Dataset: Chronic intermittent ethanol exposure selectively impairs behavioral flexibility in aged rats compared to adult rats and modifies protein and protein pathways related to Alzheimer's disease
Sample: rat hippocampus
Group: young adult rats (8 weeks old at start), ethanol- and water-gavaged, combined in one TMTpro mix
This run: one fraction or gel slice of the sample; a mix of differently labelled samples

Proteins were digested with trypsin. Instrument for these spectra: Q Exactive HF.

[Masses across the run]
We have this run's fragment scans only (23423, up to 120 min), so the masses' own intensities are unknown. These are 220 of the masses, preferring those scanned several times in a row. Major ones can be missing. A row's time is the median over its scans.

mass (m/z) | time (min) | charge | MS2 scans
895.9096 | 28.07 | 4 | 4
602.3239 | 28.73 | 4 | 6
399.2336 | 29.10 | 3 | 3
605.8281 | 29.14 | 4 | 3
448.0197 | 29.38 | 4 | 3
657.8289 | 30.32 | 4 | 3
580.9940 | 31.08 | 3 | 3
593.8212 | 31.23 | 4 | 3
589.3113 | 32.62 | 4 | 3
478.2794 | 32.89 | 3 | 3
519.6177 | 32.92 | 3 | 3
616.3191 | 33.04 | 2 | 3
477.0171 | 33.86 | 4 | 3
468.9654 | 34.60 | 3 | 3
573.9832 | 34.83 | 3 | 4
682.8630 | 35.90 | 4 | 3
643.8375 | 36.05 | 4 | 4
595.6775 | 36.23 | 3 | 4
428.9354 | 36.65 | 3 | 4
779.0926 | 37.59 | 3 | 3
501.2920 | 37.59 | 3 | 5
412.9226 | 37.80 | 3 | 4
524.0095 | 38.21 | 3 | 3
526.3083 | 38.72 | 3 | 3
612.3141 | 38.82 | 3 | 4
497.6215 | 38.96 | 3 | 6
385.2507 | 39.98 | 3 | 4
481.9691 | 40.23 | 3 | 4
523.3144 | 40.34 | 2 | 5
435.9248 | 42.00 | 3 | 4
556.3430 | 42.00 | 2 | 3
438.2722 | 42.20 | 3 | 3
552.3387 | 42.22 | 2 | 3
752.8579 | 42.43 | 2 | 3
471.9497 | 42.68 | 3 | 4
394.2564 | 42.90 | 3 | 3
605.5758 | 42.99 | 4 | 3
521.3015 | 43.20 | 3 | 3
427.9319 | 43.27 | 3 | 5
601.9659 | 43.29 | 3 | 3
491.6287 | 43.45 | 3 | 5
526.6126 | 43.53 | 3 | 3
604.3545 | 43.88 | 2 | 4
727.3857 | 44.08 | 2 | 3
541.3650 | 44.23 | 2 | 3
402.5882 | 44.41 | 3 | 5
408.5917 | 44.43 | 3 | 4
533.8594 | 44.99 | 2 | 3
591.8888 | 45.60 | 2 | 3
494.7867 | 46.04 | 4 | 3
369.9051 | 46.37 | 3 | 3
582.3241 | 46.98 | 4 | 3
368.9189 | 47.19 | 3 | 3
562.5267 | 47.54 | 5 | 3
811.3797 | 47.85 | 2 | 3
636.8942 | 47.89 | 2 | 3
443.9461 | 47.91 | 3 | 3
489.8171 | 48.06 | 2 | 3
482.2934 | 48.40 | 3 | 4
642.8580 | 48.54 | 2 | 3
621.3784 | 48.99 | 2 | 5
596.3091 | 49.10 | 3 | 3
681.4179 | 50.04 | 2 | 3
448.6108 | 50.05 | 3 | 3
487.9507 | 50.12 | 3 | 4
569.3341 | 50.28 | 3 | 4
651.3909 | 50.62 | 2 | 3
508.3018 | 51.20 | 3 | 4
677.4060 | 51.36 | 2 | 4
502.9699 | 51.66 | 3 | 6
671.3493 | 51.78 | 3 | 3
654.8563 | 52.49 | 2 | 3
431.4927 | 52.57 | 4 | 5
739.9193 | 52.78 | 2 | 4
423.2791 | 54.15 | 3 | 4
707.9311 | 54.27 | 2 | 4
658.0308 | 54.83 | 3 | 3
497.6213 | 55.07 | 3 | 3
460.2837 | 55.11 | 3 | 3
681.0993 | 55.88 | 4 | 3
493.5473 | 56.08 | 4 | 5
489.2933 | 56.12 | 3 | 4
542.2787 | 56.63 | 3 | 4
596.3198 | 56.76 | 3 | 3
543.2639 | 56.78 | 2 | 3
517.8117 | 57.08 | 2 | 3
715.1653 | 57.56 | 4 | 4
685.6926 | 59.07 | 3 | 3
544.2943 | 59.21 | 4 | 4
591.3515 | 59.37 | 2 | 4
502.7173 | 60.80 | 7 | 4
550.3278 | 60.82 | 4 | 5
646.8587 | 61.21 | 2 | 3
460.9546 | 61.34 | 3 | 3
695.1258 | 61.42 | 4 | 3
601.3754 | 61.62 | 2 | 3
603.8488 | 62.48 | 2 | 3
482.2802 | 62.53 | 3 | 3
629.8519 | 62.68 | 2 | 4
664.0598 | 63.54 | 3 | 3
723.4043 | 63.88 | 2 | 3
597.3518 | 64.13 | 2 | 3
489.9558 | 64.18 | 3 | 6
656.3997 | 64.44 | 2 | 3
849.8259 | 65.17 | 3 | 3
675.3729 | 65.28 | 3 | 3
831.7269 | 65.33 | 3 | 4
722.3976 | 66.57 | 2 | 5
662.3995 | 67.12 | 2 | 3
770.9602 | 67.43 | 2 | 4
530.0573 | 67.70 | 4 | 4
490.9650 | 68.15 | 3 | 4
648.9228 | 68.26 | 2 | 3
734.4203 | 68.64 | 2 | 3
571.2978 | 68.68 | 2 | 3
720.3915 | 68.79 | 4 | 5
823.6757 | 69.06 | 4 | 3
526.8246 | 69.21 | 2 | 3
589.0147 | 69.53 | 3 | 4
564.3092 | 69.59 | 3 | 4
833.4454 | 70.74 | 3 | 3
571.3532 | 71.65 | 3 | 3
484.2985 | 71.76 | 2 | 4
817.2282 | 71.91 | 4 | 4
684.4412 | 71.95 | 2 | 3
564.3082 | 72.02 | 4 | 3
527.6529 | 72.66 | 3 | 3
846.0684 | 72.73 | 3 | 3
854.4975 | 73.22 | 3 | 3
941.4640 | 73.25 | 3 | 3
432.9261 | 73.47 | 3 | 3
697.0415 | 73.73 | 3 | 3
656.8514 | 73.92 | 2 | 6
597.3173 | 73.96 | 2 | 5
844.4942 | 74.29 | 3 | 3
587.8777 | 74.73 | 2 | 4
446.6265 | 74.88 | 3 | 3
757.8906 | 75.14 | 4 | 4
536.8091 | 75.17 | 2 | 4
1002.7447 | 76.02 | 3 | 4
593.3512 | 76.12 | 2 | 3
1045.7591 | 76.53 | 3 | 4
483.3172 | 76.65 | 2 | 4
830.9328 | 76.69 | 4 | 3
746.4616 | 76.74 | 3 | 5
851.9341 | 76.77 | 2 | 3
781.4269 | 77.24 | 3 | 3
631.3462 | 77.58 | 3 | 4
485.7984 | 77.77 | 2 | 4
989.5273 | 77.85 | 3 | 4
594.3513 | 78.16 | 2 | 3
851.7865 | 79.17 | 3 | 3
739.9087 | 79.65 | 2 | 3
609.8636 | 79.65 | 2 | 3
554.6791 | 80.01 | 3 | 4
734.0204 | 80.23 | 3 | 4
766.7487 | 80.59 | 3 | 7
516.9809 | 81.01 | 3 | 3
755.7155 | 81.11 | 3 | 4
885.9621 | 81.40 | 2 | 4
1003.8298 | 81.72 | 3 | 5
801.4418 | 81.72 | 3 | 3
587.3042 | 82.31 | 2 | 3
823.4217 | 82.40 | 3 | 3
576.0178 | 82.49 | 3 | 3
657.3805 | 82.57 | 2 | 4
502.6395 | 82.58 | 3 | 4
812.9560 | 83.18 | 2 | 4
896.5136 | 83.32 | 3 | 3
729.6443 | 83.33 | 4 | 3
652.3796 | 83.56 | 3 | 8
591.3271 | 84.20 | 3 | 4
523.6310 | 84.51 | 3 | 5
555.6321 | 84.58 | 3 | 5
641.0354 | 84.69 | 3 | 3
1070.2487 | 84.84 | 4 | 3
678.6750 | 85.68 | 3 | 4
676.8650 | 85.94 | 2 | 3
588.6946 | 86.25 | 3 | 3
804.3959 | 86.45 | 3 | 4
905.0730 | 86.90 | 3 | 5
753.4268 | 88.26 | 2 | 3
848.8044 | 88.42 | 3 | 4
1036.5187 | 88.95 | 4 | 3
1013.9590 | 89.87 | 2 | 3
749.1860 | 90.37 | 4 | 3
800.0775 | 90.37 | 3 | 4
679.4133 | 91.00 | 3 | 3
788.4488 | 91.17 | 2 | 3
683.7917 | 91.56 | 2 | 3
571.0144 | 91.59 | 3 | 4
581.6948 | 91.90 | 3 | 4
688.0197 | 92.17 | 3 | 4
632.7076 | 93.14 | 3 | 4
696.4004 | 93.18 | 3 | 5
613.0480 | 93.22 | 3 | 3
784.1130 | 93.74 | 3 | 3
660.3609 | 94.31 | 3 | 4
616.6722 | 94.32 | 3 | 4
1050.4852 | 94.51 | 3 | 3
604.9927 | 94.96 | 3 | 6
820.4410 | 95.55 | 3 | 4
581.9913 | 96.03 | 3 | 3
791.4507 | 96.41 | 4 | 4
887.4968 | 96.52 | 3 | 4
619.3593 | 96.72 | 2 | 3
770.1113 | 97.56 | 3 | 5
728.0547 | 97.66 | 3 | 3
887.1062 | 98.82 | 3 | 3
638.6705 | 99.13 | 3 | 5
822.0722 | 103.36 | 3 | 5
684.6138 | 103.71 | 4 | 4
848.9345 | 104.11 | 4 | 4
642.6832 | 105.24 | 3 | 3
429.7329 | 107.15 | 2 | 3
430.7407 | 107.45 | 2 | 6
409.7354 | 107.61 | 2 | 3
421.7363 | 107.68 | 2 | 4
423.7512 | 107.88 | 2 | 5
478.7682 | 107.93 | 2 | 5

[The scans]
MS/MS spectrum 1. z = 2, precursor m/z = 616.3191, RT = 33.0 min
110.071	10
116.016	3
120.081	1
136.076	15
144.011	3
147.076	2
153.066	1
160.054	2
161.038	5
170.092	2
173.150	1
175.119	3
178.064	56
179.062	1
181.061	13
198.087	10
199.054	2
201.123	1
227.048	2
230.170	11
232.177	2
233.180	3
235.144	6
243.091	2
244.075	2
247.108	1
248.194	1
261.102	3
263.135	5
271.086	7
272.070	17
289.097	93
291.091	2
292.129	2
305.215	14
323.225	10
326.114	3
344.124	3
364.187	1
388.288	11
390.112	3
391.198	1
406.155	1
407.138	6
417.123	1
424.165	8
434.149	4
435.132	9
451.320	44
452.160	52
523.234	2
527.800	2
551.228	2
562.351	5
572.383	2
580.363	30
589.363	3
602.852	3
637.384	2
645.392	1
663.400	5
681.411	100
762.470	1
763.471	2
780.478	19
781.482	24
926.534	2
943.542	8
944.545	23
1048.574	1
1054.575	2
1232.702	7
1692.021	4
Matched peaks:
immonium Y 136.076
internal-VT 201.123
a2 261.102
b2-18 271.086
b2-17 272.070
b2 289.097
internal-QY 292.129
whole tag 305.215
internal-YVT 364.187
internal-QYV 391.198
a3 424.165
b3-18 434.149
b3-17 435.132
y1 451.320
b3 452.160
a4 523.234
b4 551.228
y2-18 562.351
y2 580.363
y3-18 663.400
y3 681.411
y4-18 762.470
y4 780.478
y5 943.542
y6-17 1054.575
Top candidate: C[Carbamidomethyl]QYVTEK[TMTpro]
Est. probability: 99%
Source protein: Fructose-bisphosphate aldolase A (Aldoa, P05065)

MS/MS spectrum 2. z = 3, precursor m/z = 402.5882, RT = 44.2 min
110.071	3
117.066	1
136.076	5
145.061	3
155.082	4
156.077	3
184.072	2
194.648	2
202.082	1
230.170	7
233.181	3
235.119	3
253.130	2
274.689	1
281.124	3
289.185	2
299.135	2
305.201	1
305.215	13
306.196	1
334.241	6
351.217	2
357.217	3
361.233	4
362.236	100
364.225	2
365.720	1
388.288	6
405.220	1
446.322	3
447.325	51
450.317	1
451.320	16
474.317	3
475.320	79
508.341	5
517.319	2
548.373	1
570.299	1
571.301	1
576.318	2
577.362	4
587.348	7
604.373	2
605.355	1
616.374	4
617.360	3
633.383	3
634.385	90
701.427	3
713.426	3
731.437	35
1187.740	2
Matched peaks:
internal-PG 155.082
internal-GS[Dehydrated]G 184.072
internal-PGS[Dehydrated]G 281.124
y3^2+ 289.185
whole tag 305.215
a1 334.241
y5-18^2+ 357.217
b1 362.236
a2 447.325
y1 451.320
b2 475.320
y2 508.341
y3 577.362
y4-18 616.374
y4-17 617.360
y4 634.385
y5-18 713.426
y5 731.437
Top candidate: [TMTpro]-GLPGS[Dehydrated]GK[TMTpro]
Est. probability: 90%
Source protein: 2',3'-cyclic-nucleotide 3'-phosphodiesterase (Cnp, P13233) (or a close relative)

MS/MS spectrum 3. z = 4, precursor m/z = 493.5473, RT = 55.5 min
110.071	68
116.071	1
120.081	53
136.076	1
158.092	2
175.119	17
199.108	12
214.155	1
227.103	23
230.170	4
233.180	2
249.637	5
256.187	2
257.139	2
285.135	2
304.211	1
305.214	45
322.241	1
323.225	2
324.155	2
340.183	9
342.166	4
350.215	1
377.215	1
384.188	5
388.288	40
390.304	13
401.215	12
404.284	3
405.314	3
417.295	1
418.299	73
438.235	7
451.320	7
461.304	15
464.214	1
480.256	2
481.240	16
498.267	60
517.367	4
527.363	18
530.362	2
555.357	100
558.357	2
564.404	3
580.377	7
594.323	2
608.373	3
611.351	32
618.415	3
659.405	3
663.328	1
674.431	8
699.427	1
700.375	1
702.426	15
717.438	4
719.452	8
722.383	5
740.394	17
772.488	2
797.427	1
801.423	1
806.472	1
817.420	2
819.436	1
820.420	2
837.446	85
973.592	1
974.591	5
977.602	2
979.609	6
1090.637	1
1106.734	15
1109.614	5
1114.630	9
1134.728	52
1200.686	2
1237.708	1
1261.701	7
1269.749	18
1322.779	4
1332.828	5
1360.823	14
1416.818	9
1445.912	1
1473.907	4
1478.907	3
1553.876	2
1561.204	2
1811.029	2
Matched peaks:
immonium H 110.071
immonium F 120.081
y1-17 158.092
y1 175.119
internal-PE-28 199.108
internal-PE 227.103
y4^2+ 249.637
internal-HF-28 257.139
internal-HF 285.135
whole tag 305.214
internal-PPE 324.155
y3-17 384.188
a1 390.304
y3 401.215
b1 418.299
y4-18 480.256
y4-17 481.240
y4 498.267
a2 527.363
internal-K[TMTpro]P 530.362
b2 555.357
internal-FK[TMTpro] 580.377
y5-17 594.323
y5 611.351
internal-K[TMTpro]PE 659.405
a3 674.431
b3 702.426
internal-HFK[TMTpro] 717.438
y6-18 722.383
y6 740.394
internal-K[TMTpro]PEL 772.488
internal-FK[TMTpro]PE 806.472
y7-18 819.436
y7-17 820.420
y7 837.446
a4 1106.734
b4 1134.728
y8 1269.749
a6 1332.828
b6 1360.823
y9 1416.818
a7 1445.912
b7 1473.907
y10 1553.876
Top candidate: [TMTpro]-IHFK[TMTpro]PELPPER
Est. probability: 99%
Source protein: Amine oxidase [flavin-containing] A (Maoa, P21396)

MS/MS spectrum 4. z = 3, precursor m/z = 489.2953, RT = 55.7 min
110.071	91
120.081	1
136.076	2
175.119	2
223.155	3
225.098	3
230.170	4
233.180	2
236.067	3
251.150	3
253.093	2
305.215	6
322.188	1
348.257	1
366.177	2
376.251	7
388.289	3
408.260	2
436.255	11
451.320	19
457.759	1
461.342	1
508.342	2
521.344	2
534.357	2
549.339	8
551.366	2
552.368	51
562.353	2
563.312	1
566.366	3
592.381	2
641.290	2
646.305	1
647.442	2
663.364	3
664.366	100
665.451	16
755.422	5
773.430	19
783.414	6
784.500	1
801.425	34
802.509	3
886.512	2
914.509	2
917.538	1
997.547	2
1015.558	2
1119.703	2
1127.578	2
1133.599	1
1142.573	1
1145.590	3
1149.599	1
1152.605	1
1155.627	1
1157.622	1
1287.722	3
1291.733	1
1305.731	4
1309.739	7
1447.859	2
Matched peaks:
immonium H 110.071
internal-HL-28 223.155
internal-DH-28 225.098
internal-HL 251.150
internal-DH 253.093
whole tag 305.215
internal-LDH 366.177
a1 408.260
b1 436.255
y1 451.320
b5^2+ 457.759
a2 521.344
y2-18 534.357
b2 549.339
y2 552.368
y3-18 647.442
b3 664.366
y3 665.451
a4 773.430
b4-18 783.414
y4-18 784.500
b4 801.425
y4 802.509
a5 886.512
b5 914.509
y5 917.538
b6-18 997.547
b6 1015.558
Top candidate: [TMTpro]-MLDHLTK[TMTpro]
Est. probability: 99%
Source protein: Protein tyrosine phosphatase, receptor type, f polypeptide (PTPRF), interacting protein (Liprin), alpha 2 (Predicted) (Ppfia2, A6IGB9)

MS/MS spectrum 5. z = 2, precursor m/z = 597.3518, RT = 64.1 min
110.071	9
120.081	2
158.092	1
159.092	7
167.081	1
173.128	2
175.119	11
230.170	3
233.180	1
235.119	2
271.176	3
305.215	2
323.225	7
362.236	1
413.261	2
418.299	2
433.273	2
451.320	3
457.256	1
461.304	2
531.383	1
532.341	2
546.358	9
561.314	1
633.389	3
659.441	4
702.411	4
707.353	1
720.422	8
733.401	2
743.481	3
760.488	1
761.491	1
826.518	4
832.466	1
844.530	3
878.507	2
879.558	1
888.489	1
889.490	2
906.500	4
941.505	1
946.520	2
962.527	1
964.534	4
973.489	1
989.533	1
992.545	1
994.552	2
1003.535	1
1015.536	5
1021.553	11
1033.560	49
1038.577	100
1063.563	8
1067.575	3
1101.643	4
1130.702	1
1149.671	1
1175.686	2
Matched peaks:
y1-17 158.092
immonium W 159.092
y1 175.119
y2-17 271.176
whole tag 305.215
b1 362.236
y3-17 457.256
b2 461.304
b3 532.341
y4 561.314
b4 633.389
b5-18 702.411
b5 720.422
y6 733.401
y7 832.466
a6 878.507
b6-18 888.489
b6 906.500
Top candidate: [TMTpro]-GVATSWLR
Est. probability: 99%
Source protein: NADPH--cytochrome P450 reductase (Por, P00388)

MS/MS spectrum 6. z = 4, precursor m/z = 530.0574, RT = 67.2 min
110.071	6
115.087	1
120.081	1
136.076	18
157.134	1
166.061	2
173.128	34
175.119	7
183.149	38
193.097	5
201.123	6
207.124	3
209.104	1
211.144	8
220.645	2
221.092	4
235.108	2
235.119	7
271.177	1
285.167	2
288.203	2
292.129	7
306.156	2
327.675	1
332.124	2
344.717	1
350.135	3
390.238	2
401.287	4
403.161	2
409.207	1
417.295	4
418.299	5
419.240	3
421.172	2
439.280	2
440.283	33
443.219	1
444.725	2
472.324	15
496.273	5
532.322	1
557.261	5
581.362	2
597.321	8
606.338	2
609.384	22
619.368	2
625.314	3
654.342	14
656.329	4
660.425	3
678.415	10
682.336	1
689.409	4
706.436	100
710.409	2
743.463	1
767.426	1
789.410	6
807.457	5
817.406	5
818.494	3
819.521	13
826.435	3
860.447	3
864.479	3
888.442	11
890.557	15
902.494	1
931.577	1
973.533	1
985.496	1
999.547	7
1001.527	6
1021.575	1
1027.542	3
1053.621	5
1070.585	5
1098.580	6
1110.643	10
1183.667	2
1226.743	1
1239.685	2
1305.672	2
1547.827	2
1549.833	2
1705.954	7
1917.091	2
Matched peaks:
immonium H 110.071
immonium Y 136.076
y1 175.119
y2-17 271.177
y2 288.203
internal-GYA 292.129
internal-PHA 306.156
internal-YEG-18 332.124
internal-YEG 350.135
y3 401.287
internal-ALPH 419.240
internal-EGYA 421.172
y4 472.324
internal-PHAIL 532.322
y5 609.384
y6-17 689.409
y6 706.436
y7 819.521
y8 890.557
y9 1053.621
y10 1110.643
y11 1239.685
Top candidate: [TMTpro]-TVPIYEGYALPHAILR
Est. probability: 99%
Source protein: Actin, cytoplasmic 1 (Actb, P60711) (or a close relative)

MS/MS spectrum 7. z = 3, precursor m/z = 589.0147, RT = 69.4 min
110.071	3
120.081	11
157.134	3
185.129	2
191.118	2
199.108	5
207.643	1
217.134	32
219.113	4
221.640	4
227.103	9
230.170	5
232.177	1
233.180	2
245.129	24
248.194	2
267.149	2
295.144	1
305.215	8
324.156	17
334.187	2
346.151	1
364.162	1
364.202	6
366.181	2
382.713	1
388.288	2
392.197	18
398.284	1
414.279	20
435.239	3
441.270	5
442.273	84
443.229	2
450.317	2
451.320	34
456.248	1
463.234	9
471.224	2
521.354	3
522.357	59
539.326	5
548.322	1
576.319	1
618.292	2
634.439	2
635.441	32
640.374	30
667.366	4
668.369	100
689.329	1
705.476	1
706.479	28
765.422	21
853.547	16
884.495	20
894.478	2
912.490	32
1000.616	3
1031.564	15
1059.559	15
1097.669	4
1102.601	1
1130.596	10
Matched peaks:
immonium H 110.071
immonium F 120.081
internal-AL-28 157.134
internal-AL 185.129
internal-FA-28 191.118
internal-PE-28 199.108
internal-PF-28 217.134
internal-FA 219.113
b1^2+ 221.640
internal-PE 227.103
internal-PF 245.129
internal-FF-28 267.149
internal-FF 295.144
whole tag 305.215
internal-PEP 324.156
internal-FFA 366.181
internal-PFF 392.197
a1 414.279
b1 442.273
y1 451.320
internal-PFFA 463.234
internal-PEPF 471.224
y2 522.357
b2 539.326
internal-PFFAL 576.319
internal-PEPFF 618.292
y3 635.441
a3 640.374
b3 668.369
internal-PEPFFA 689.329
y4 706.479
b4 765.422
y5 853.547
a5 884.495
b5-18 894.478
b5 912.490
y6 1000.616
a6 1031.564
b6 1059.559
y7 1097.669
a7 1102.601
b7 1130.596
Top candidate: [TMTpro]-HPEPFFALAK[TMTpro]
Est. probability: 99%
Source protein: NAD-dependent protein deacetylase sirtuin-2 (Sirt2, Q5RJQ4)

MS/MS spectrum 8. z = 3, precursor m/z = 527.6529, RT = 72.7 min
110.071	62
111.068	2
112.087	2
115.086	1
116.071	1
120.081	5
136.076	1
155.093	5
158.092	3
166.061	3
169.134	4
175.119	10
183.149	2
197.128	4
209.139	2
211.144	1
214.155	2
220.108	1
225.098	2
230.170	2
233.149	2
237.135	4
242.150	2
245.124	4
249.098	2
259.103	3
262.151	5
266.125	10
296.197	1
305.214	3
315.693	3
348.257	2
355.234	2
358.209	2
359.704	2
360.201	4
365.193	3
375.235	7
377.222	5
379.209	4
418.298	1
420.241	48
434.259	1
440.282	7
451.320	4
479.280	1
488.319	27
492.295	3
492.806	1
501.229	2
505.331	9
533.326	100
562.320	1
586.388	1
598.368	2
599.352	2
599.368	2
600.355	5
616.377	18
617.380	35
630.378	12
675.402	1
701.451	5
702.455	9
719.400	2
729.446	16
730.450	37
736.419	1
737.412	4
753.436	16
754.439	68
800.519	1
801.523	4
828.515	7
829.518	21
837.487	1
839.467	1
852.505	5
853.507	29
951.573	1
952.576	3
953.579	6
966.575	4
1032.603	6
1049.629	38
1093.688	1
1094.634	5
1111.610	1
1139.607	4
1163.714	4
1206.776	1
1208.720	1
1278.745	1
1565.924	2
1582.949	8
Matched peaks:
immonium H 110.071
immonium R-17 112.087
y1-17 158.092
internal-PV-28 169.134
y1 175.119
internal-IP-28 183.149
internal-PV 197.128
internal-VH-28 209.139
internal-IP 211.144
internal-QL-28 214.155
internal-VH 237.135
internal-QL 242.150
y2-17 245.124
y2 262.151
internal-HQ 266.125
internal-PVV 296.197
whole tag 305.214
internal-QLL 355.234
y3-17 358.209
internal-VHQ 365.193
y3 375.235
y6^2+ 377.222
internal-HQL 379.209
b1 420.241
y4 488.319
internal-HQLL 492.295
a2 505.331
b2 533.326
y5-18 598.368
y5-17 599.352
y5 616.377
b3 630.378
a4 701.451
b4 729.446
y6 753.436
a5 800.519
b5 828.515
y7 852.505
y8 951.573
Top candidate: [TMTpro]-DIPVVHQLLSR
Est. probability: 99%
Source protein: Glycylpeptide N-tetradecanoyltransferase 1 (Nmt1, Q8K1Q0)

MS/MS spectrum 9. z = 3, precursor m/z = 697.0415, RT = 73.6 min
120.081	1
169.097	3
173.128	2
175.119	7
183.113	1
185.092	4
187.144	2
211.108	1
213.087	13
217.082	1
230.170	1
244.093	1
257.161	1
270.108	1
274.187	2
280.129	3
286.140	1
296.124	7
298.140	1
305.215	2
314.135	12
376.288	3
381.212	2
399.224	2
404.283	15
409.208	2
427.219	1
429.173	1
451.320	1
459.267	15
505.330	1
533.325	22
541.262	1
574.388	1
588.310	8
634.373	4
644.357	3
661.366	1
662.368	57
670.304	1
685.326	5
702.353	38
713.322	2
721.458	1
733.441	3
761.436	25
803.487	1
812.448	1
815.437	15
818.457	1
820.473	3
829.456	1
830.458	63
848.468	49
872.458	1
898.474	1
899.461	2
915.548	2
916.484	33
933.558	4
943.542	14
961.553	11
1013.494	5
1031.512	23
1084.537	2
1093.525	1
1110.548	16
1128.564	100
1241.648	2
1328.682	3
Matched peaks:
y1 175.119
internal-PD-28 185.092
internal-PD 213.087
internal-DT 217.082
internal-NE 244.093
y2-17 257.161
y2 274.187
internal-PDT-18 296.124
whole tag 305.215
internal-PDT 314.135
a1 376.288
b1 404.283
internal-LPDT 427.219
internal-NEGQ 429.173
y4 459.267
a2 505.330
b2 533.325
internal-PDTIN 541.262
y5 588.310
a3 634.373
b3-18 644.357
b3 662.368
internal-PDTINE 670.304
y6-17 685.326
y6 702.353
a4 733.441
b4 761.436
y7 815.437
a5 820.473
b5-18 830.458
b5 848.468
y8-18 898.474
y8-17 899.461
y8 916.484
a6 933.558
b6-18 943.542
b6 961.553
y9-18 1013.494
y9 1031.512
y10-18 1110.548
y10 1128.564
y11 1241.648
y12 1328.682
Top candidate: [TMTpro]-VEEVSLPDTINEGQVR
Est. probability: 99%
Source protein: Prostaglandin reductase 2 (Ptgr2, Q5BK81)

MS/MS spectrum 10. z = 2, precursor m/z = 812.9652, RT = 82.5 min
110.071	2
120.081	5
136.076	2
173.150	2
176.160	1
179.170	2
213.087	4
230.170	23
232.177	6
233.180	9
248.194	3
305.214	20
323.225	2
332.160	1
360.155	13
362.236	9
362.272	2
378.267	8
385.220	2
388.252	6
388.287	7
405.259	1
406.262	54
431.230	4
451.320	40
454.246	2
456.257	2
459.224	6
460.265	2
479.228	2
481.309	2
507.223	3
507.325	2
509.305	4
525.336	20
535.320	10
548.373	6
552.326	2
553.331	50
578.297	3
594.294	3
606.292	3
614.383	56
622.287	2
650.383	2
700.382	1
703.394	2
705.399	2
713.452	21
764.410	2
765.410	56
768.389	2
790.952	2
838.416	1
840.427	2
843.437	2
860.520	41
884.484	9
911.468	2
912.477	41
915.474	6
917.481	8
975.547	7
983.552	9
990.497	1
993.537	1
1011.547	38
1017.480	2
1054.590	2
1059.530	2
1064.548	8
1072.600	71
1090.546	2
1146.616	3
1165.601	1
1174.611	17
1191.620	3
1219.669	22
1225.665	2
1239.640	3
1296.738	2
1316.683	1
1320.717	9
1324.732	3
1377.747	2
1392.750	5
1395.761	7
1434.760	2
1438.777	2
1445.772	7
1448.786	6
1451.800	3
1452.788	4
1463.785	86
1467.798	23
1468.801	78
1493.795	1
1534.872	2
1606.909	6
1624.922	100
Matched peaks:
immonium F 120.081
immonium Y 136.076
internal-PD 213.087
whole tag 305.214
internal-FPD 360.155
a1 378.267
b1 406.262
y1 451.320
internal-PDFV 459.224
internal-FPDF 507.223
a2 525.336
b2-18 535.320
b2 553.331
y2 614.383
internal-PDFVY 622.287
b3 650.383
y3 713.452
b4 765.410
y4 860.520
a5 884.484
b5 912.477
y5 975.547
a6 983.552
b6-18 993.537
b6 1011.547
y6-18 1054.590
y6 1072.600
a7 1146.616
b7 1174.611
y7 1219.669
precursor 1624.922
Top candidate: [TMTpro]-TFPDFVYK[TMTpro]
Est. probability: 99%
Source protein: Dihydropyrimidinase-related protein 4 (Dpysl4, Q62951)

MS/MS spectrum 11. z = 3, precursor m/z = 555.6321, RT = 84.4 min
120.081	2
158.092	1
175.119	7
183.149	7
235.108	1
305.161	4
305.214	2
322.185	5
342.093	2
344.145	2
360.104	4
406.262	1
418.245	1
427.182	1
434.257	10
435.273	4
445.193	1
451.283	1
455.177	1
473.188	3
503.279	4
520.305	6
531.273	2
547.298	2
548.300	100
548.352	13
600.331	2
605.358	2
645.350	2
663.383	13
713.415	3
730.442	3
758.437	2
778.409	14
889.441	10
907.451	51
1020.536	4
Matched peaks:
immonium F 120.081
y1-17 158.092
y1 175.119
y2-17 305.161
whole tag 305.214
y2 322.185
internal-EDD-18 342.093
internal-DDL 344.145
internal-EDD 360.104
a1 406.262
y3-17 418.245
b1 434.257
y3 435.273
internal-IEDD 473.188
a2 520.305
b2-17 531.273
b2 548.300
y4 548.352
b3 645.350
y5 663.383
a4 730.442
b4 758.437
y6 778.409
y7-18 889.441
y7 907.451
y8 1020.536
Top candidate: [TMTpro]-ENPIEDDLIFR
Est. probability: 99%
Source protein: Tripartite motif-containing protein 2 (Trim2, D3ZQG6)

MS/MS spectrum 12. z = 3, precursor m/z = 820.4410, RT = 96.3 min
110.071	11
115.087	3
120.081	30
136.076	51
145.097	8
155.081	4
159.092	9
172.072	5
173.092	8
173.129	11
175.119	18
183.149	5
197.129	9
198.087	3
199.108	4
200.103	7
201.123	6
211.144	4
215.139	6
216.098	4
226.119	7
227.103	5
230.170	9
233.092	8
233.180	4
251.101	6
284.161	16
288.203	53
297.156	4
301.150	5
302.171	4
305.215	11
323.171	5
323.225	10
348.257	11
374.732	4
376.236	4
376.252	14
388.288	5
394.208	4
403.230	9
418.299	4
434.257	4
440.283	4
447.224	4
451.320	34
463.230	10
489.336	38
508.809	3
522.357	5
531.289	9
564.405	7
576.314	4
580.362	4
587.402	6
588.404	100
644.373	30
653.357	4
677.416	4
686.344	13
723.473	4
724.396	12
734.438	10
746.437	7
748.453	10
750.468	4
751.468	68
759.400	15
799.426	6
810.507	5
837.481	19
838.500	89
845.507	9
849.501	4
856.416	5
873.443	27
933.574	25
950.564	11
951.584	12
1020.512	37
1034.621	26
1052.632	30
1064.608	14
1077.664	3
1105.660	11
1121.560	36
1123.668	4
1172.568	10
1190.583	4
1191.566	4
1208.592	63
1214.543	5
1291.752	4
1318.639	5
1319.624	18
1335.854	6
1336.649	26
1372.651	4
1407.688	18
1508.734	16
Matched peaks:
immonium F 120.081
immonium Y 136.076
internal-TA-28 145.097
internal-TA-18 155.081
internal-TA 173.092
internal-SI-28 173.129
y1 175.119
internal-IT-18 197.129
internal-QS-18 198.087
internal-AQ 200.103
internal-SI 201.123
internal-IT 215.139
internal-QS 216.098
internal-YS-18 233.092
internal-YS 251.101
internal-SIT-18 284.161
y2 288.203
internal-TAQ 301.150
internal-SIT 302.171
whole tag 305.215
a1 348.257
b1 376.252
y3 403.230
b2 489.336
y4 531.289
b3 588.404
y5 644.373
a4 723.473
b4 751.468
y6 759.400
a5 810.507
b5 838.500
y7-17 856.416
y7 873.443
b6-18 933.574
b6 951.584
y8 1020.512
b7-18 1034.621
b7 1052.632
b8-18 1105.660
y9 1121.560
b8 1123.668
y10-18 1190.583
y10-17 1191.566
y10 1208.592
y11-18 1318.639
y11-17 1319.624
y11 1336.649
y12 1407.688
y13 1508.734
Top candidate: [TMTpro]-ALVYSITAQSTFNDLQDLR
Est. probability: 99%
Source protein: Ras-related protein Rap-1A (Rap1a, P62836) (or a close relative)

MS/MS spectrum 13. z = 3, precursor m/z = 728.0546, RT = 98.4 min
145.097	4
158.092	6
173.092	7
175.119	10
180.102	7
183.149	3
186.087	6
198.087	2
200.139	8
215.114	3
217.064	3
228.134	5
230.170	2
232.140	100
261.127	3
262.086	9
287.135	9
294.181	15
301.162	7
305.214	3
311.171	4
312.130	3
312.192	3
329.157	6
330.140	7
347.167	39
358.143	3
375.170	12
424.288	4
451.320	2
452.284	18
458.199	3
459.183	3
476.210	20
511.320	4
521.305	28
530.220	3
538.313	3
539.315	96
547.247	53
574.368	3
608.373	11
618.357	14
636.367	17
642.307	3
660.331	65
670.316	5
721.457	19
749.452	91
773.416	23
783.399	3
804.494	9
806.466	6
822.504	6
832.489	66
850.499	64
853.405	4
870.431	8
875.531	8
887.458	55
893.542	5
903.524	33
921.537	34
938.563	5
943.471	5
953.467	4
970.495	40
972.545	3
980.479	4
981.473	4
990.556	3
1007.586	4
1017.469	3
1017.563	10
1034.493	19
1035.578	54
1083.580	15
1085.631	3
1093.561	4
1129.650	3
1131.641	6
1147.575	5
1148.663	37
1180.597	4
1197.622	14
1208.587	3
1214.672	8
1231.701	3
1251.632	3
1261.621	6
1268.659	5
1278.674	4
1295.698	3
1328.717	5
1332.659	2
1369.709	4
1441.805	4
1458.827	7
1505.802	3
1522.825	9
Matched peaks:
internal-TA-28 145.097
y1-17 158.092
internal-TA 173.092
y1 175.119
internal-AN 186.087
internal-NL-28 200.139
y2-17 215.114
internal-NL 228.134
y2 232.140
internal-LM[Oxidation] 261.127
internal-M[Oxidation]N 262.086
internal-TAN 287.135
internal-PLT-18 294.181
whole tag 305.214
internal-PLT 312.192
y3-18 329.157
y3-17 330.140
y3 347.167
internal-NLM[Oxidation] 375.170
a1 424.288
b1 452.284
y4-18 458.199
y4-17 459.183
y4 476.210
a2 511.320
b2-18 521.305
y5-17 530.220
b2 539.315
y5 547.247
a3 608.373
b3-18 618.357
b3 636.367
y6 660.331
a4 721.457
b4 749.452
y7 773.416
a5 822.504
b5-18 832.489
b5 850.499
y8-17 870.431
y8 887.458
a6 893.542
b6-18 903.524
b6 921.537
y9-64 970.495
a7 1007.586
y9-17 1017.469
b7-18 1017.563
y9 1034.493
b7 1035.578
y10-64 1083.580
b8-17 1131.641
y10 1147.575
b8 1148.663
y11-64 1197.622
b9-64 1231.701
y11 1261.621
y12-64 1268.659
b9-17 1278.674
b9 1295.698
y12 1332.659
y13-64 1369.709
b11-64 1458.827
b11-17 1505.802
b11 1522.825
Top candidate: [TMTpro]-FSPLTANLM[Oxidation]NLLAEN[Deamidated]GR
Est. probability: 99%
Source protein: ATP synthase peripheral stalk subunit OSCP, mitochondrial (Atp5po, Q06647)

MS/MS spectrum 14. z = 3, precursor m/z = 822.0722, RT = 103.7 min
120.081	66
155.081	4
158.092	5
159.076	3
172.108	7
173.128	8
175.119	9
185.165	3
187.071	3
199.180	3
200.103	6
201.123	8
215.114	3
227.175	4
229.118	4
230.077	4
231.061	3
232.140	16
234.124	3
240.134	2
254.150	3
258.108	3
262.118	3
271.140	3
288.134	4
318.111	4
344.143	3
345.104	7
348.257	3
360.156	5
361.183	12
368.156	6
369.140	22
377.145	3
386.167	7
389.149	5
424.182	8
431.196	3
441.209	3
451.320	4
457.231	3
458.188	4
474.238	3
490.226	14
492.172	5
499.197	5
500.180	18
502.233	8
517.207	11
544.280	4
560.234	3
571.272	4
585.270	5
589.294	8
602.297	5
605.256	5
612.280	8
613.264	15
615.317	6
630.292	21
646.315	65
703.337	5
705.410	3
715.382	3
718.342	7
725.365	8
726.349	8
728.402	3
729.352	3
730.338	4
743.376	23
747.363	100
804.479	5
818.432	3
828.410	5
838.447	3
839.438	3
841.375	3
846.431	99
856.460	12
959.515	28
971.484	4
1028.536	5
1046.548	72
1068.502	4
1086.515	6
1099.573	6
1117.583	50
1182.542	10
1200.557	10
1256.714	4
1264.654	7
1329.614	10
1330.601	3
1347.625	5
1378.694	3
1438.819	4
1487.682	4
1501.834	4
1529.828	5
Matched peaks:
immonium F 120.081
y1-17 158.092
internal-AS 159.076
a2 172.108
internal-SI-28 173.128
y1 175.119
internal-AD 187.071
internal-IL-28 199.180
b2 200.103
internal-SI 201.123
y2-17 215.114
internal-IL 227.175
internal-LD 229.118
internal-DN 230.077
internal-DD 231.061
y2 232.140
internal-NF-28 234.124
internal-AAD 258.108
internal-NF 262.118
b3 271.140
internal-ADM 318.111
internal-LDD 344.143
internal-DDN 345.104
internal-DMI 360.156
y3 361.183
b4-18 368.156
b4-17 369.140
internal-DNF 377.145
b4 386.167
internal-AADM 389.149
internal-ADMI 431.196
internal-LLDD 457.231
internal-LDDN 458.188
y4 490.226
internal-DDNF 492.172
b5-18 499.197
b5-17 500.180
b5 517.207
y5 589.294
a6 602.297
b6-18 612.280
b6-17 613.264
b6 630.292
y6 646.315
a7 715.382
b7-18 725.365
b7-17 726.349
y7-18 729.352
y7-17 730.338
b7 743.376
y7 747.363
b8-18 838.447
b8-17 839.438
y8 846.431
b8 856.460
y9 959.515
b9 971.484
y10-18 1028.536
y10 1046.548
b10-18 1068.502
b10 1086.515
y11-18 1099.573
y11 1117.583
b11-18 1182.542
b11 1200.557
y12 1264.654
b12-18 1329.614
b12-17 1330.601
b12 1347.625
y13 1378.694
b14-18 1487.682
Top candidate: QAADMILLDDNFASIVTGVEEGR
Est. probability: 99%
Source protein: Sodium/potassium-transporting ATPase subunit alpha-3 (Atp1a3, P06687) (or a close relative)

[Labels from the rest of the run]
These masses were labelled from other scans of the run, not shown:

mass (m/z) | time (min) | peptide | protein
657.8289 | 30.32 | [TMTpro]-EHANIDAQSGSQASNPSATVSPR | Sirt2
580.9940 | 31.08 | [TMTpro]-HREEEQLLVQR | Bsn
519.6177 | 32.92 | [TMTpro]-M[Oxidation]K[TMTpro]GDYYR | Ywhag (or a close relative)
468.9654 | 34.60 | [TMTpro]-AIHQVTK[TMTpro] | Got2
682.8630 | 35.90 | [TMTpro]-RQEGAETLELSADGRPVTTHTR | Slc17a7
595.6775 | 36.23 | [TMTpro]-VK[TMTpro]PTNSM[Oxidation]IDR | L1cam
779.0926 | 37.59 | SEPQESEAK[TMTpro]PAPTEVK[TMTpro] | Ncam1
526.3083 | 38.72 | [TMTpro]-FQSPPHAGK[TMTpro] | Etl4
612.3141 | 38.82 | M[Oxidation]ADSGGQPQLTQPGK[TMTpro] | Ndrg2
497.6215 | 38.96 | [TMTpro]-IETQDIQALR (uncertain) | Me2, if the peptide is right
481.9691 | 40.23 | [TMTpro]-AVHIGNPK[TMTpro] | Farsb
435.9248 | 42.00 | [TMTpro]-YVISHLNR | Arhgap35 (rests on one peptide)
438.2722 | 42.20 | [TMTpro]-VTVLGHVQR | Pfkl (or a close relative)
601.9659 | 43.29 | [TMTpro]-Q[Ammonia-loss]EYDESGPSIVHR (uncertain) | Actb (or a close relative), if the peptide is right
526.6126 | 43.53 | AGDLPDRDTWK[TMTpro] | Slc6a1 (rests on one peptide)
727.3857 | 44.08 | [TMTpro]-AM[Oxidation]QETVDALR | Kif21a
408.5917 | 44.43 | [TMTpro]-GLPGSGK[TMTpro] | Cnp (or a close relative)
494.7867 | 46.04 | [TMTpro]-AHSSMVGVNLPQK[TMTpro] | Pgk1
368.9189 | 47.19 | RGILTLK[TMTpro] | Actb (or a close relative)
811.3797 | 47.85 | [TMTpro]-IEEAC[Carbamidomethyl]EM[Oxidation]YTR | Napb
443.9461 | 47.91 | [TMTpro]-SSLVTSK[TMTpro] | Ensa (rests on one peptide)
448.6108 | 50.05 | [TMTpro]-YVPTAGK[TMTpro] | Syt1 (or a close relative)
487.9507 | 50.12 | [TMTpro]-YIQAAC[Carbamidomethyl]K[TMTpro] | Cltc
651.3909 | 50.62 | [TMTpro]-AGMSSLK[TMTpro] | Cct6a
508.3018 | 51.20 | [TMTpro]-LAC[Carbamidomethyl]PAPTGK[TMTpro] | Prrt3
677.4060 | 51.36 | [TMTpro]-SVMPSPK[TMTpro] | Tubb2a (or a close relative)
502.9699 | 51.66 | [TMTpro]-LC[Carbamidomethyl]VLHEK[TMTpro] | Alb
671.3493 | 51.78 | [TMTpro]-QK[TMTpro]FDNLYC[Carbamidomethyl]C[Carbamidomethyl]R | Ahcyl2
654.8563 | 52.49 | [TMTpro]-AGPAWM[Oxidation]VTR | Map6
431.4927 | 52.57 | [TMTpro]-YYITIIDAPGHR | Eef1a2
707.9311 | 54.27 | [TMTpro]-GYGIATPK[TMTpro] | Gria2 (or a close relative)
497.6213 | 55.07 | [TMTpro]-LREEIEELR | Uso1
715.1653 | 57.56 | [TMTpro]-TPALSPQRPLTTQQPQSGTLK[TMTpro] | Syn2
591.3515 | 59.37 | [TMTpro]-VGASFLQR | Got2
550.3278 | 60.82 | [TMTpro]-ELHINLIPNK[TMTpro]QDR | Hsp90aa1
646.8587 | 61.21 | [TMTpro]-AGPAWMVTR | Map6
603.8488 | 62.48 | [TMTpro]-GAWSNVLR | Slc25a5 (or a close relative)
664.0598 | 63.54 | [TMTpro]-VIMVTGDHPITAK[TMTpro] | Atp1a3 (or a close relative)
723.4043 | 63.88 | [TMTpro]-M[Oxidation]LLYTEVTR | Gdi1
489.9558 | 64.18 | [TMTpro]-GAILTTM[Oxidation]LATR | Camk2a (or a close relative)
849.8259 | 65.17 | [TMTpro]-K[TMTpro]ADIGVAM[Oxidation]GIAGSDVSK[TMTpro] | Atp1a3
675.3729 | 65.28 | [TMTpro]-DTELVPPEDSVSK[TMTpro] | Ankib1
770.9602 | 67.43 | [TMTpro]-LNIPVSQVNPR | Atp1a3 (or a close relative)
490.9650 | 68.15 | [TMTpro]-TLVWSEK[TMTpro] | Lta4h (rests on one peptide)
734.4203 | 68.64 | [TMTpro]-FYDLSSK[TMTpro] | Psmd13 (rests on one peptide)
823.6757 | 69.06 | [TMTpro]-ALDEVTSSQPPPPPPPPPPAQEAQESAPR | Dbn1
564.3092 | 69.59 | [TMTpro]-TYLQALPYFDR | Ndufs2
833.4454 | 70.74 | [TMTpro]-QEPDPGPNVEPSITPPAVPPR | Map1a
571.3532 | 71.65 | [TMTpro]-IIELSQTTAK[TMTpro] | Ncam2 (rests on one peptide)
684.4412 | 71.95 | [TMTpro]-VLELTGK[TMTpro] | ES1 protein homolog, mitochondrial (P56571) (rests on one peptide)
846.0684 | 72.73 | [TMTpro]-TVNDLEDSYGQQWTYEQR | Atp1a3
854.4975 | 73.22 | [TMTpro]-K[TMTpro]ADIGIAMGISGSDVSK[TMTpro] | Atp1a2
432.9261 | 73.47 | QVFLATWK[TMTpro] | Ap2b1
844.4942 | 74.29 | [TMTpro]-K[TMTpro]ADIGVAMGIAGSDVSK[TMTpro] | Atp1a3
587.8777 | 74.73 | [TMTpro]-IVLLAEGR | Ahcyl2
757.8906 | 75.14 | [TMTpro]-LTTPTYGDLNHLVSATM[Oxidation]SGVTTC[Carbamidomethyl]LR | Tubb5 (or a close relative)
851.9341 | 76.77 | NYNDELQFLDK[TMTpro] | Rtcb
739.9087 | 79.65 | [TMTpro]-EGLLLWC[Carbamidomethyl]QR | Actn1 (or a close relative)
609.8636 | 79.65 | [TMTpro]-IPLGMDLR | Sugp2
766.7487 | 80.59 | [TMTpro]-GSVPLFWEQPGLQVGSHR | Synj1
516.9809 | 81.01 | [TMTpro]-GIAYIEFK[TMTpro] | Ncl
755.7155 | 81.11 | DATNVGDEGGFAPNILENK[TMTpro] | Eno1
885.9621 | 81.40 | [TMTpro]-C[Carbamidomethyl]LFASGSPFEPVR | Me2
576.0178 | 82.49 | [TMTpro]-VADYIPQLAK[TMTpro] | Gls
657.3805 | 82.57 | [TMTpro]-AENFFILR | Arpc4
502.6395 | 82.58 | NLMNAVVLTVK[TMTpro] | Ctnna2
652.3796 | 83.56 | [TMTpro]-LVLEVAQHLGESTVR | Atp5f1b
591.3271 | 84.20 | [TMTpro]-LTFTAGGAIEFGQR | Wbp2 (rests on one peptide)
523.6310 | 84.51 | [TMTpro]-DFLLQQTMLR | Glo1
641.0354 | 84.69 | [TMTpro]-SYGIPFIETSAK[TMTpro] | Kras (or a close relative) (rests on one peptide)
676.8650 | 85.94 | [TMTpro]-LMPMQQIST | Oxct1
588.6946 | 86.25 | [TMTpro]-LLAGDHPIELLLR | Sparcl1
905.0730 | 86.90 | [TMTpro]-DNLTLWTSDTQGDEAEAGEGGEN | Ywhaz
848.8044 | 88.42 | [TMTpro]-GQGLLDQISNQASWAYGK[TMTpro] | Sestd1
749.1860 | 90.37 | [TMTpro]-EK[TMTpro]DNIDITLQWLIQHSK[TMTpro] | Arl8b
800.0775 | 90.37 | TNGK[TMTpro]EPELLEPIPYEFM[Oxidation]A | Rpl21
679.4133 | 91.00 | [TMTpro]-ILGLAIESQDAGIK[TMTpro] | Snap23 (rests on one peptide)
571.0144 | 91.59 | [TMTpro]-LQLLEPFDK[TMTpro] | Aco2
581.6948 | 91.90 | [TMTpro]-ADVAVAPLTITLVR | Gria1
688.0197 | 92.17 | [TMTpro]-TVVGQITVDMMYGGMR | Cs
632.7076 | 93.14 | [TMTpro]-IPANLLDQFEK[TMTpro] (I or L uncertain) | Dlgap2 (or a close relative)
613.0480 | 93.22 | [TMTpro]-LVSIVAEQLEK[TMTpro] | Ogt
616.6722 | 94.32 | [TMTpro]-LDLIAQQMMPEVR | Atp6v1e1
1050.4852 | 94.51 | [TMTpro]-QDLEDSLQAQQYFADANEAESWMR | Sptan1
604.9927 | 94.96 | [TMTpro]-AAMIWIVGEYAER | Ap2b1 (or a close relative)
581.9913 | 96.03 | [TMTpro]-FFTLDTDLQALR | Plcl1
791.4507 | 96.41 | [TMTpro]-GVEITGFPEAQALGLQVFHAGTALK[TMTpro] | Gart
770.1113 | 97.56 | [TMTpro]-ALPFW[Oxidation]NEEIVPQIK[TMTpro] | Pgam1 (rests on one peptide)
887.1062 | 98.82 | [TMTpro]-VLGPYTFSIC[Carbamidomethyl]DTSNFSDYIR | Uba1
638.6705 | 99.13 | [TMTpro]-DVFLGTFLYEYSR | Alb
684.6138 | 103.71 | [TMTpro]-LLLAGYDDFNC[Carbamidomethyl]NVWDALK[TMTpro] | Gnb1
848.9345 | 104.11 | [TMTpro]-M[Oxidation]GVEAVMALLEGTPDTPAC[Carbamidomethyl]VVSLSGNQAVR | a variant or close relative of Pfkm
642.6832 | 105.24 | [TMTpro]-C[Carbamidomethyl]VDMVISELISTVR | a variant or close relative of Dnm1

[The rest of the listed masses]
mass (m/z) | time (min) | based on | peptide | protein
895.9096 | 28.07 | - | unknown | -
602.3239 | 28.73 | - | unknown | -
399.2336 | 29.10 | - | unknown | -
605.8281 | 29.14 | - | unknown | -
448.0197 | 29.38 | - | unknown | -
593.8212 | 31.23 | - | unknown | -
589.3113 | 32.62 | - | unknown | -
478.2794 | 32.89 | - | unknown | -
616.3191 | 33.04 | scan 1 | C[Carbamidomethyl]QYVTEK[TMTpro] | Aldoa
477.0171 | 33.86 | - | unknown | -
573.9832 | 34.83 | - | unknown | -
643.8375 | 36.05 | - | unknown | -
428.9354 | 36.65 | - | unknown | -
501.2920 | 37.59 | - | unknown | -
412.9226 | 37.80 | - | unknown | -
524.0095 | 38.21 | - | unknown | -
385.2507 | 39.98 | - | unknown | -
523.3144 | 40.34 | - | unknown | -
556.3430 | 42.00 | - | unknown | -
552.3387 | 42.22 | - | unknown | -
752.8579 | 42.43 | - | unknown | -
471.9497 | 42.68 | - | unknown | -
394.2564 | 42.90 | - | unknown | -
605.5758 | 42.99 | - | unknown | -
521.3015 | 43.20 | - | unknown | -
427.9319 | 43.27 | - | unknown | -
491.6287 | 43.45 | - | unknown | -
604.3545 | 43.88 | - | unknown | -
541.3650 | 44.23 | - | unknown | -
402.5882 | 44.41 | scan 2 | [TMTpro]-GLPGS[Dehydrated]GK[TMTpro] | Cnp (or a close relative)
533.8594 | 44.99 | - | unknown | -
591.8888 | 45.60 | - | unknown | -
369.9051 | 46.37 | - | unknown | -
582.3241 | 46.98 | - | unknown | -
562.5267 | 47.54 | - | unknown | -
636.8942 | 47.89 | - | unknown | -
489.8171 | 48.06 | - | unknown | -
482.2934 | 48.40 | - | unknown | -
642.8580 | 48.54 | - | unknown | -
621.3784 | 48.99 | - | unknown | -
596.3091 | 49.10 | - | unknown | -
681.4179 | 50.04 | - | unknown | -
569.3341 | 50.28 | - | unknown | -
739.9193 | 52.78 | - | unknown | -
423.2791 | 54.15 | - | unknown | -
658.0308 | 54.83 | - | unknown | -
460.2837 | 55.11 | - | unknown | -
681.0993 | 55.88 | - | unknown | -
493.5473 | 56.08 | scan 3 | [TMTpro]-IHFK[TMTpro]PELPPER | Maoa
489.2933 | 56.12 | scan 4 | [TMTpro]-MLDHLTK[TMTpro] | Ppfia2
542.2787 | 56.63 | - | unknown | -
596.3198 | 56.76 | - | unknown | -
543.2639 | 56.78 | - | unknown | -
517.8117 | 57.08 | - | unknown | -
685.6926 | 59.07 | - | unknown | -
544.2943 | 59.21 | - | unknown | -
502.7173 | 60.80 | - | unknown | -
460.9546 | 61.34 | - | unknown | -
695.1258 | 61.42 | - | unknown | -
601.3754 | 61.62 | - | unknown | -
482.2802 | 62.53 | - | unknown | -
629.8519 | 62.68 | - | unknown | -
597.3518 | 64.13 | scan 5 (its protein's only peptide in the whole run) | [TMTpro]-GVATSWLR | Por (rests on one peptide)
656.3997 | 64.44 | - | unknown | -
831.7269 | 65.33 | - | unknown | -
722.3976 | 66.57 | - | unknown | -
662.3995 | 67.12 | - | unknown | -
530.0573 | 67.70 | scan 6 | [TMTpro]-TVPIYEGYALPHAILR | Actb (or a close relative)
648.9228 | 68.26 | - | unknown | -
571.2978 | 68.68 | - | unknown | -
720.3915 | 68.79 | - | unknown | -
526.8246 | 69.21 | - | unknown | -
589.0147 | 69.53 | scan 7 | [TMTpro]-HPEPFFALAK[TMTpro] | Sirt2
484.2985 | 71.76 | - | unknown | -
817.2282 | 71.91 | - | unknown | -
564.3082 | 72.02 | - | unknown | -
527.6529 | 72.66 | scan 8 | [TMTpro]-DIPVVHQLLSR | Nmt1
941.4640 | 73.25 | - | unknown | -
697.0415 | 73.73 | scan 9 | [TMTpro]-VEEVSLPDTINEGQVR | Ptgr2
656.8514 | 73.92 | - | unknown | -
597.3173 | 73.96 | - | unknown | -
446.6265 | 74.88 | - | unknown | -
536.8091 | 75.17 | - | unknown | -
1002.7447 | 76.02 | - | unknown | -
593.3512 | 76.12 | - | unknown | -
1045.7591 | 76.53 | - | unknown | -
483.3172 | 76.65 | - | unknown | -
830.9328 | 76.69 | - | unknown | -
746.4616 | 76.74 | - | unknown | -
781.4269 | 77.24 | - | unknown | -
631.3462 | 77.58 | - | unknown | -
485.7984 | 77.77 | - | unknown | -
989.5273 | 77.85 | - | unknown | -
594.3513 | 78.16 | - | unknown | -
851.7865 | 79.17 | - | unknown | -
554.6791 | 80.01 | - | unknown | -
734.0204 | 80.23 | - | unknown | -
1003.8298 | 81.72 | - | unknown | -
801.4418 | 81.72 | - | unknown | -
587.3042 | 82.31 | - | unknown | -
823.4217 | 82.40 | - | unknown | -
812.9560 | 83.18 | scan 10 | [TMTpro]-TFPDFVYK[TMTpro] | Dpysl4
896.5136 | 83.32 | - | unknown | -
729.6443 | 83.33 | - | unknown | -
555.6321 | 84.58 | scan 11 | [TMTpro]-ENPIEDDLIFR | Trim2
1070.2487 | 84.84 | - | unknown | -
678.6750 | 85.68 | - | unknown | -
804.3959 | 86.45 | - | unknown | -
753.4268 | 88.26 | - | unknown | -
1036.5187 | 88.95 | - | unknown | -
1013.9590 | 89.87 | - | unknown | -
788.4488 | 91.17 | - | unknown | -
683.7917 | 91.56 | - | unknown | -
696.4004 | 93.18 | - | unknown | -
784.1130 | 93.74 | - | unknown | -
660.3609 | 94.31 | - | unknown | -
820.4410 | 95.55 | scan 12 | [TMTpro]-ALVYSITAQSTFNDLQDLR | Rap1a (or a close relative)
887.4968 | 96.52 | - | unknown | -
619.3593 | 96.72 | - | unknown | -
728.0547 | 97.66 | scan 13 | [TMTpro]-FSPLTANLM[Oxidation]NLLAEN[Deamidated]GR | Atp5po
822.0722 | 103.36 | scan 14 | QAADMILLDDNFASIVTGVEEGR | Atp1a3 (or a close relative)
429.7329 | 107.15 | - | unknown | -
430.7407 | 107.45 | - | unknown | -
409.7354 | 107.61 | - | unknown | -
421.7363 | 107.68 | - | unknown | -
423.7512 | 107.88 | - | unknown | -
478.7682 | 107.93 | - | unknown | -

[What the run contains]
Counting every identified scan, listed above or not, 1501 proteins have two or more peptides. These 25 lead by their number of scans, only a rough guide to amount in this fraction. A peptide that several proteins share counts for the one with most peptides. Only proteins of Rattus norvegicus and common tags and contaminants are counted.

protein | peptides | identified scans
Sodium/potassium-transporting ATPase subunit alpha-3 (Atp1a3, P06687) | 29 | 109
Spectrin alpha chain, non-erythrocytic 1 (Sptan1, P16086) | 43 | 63
Actin, cytoplasmic 1 (Actb, P60711) | 15 | 56
Myelin proteolipid protein (Plp1, P60203) | 11 | 54
Tubulin beta-5 chain (Tubb5, P69897) | 22 | 45
Clathrin heavy chain 1 (Cltc, P11442) | 27 | 43
Microtubule-associated protein 1A (Map1a, P34926) | 28 | 42
Pyruvate kinase PKM (Pkm, P11980) | 20 | 42
Tubulin alpha-1A chain (Tuba1a, P68370) (or a close relative) | 20 | 41
Calcium/calmodulin-dependent protein kinase type II subunit alpha (Camk2a, P11275) | 15 | 38
Spectrin beta chain (Sptbn1, A6JQC5) | 26 | 36
Plectin (Plec, P30427) | 25 | 31
AP-2 complex subunit beta (Ap2b1, P62944) | 15 | 31
Dynamin-1 (Dnm1, P21575) | 19 | 28
Heat shock cognate 71 kDa protein (Hspa8, P63018) | 21 | 27
Microtubule-associated protein 2 (Map2, P15146) | 21 | 27
Vesicle-fusing ATPase (Nsf, Q9QUL6) | 18 | 27
Microtubule-associated protein 1B (Map1b, P15205) | 18 | 27
Guanine nucleotide-binding protein G(I)/G(S)/G(T) subunit beta-1 (Gnb1, P54311) | 12 | 26
Glyceraldehyde-3-phosphate dehydrogenase (Gapdh, P04797) | 11 | 26
Syntaxin-binding protein 1 (Stxbp1, P61765) | 15 | 25
2',3'-cyclic-nucleotide 3'-phosphodiesterase (Cnp, P13233) | 13 | 25
Phosphatidylethanolamine-binding protein 1 (Pebp1, P31044) | 10 | 25
Endophilin-A1 (Sh3gl2, O35179) | 7 | 25
Cytoplasmic dynein 1 heavy chain 1 (Dync1h1, P38650) | 20 | 24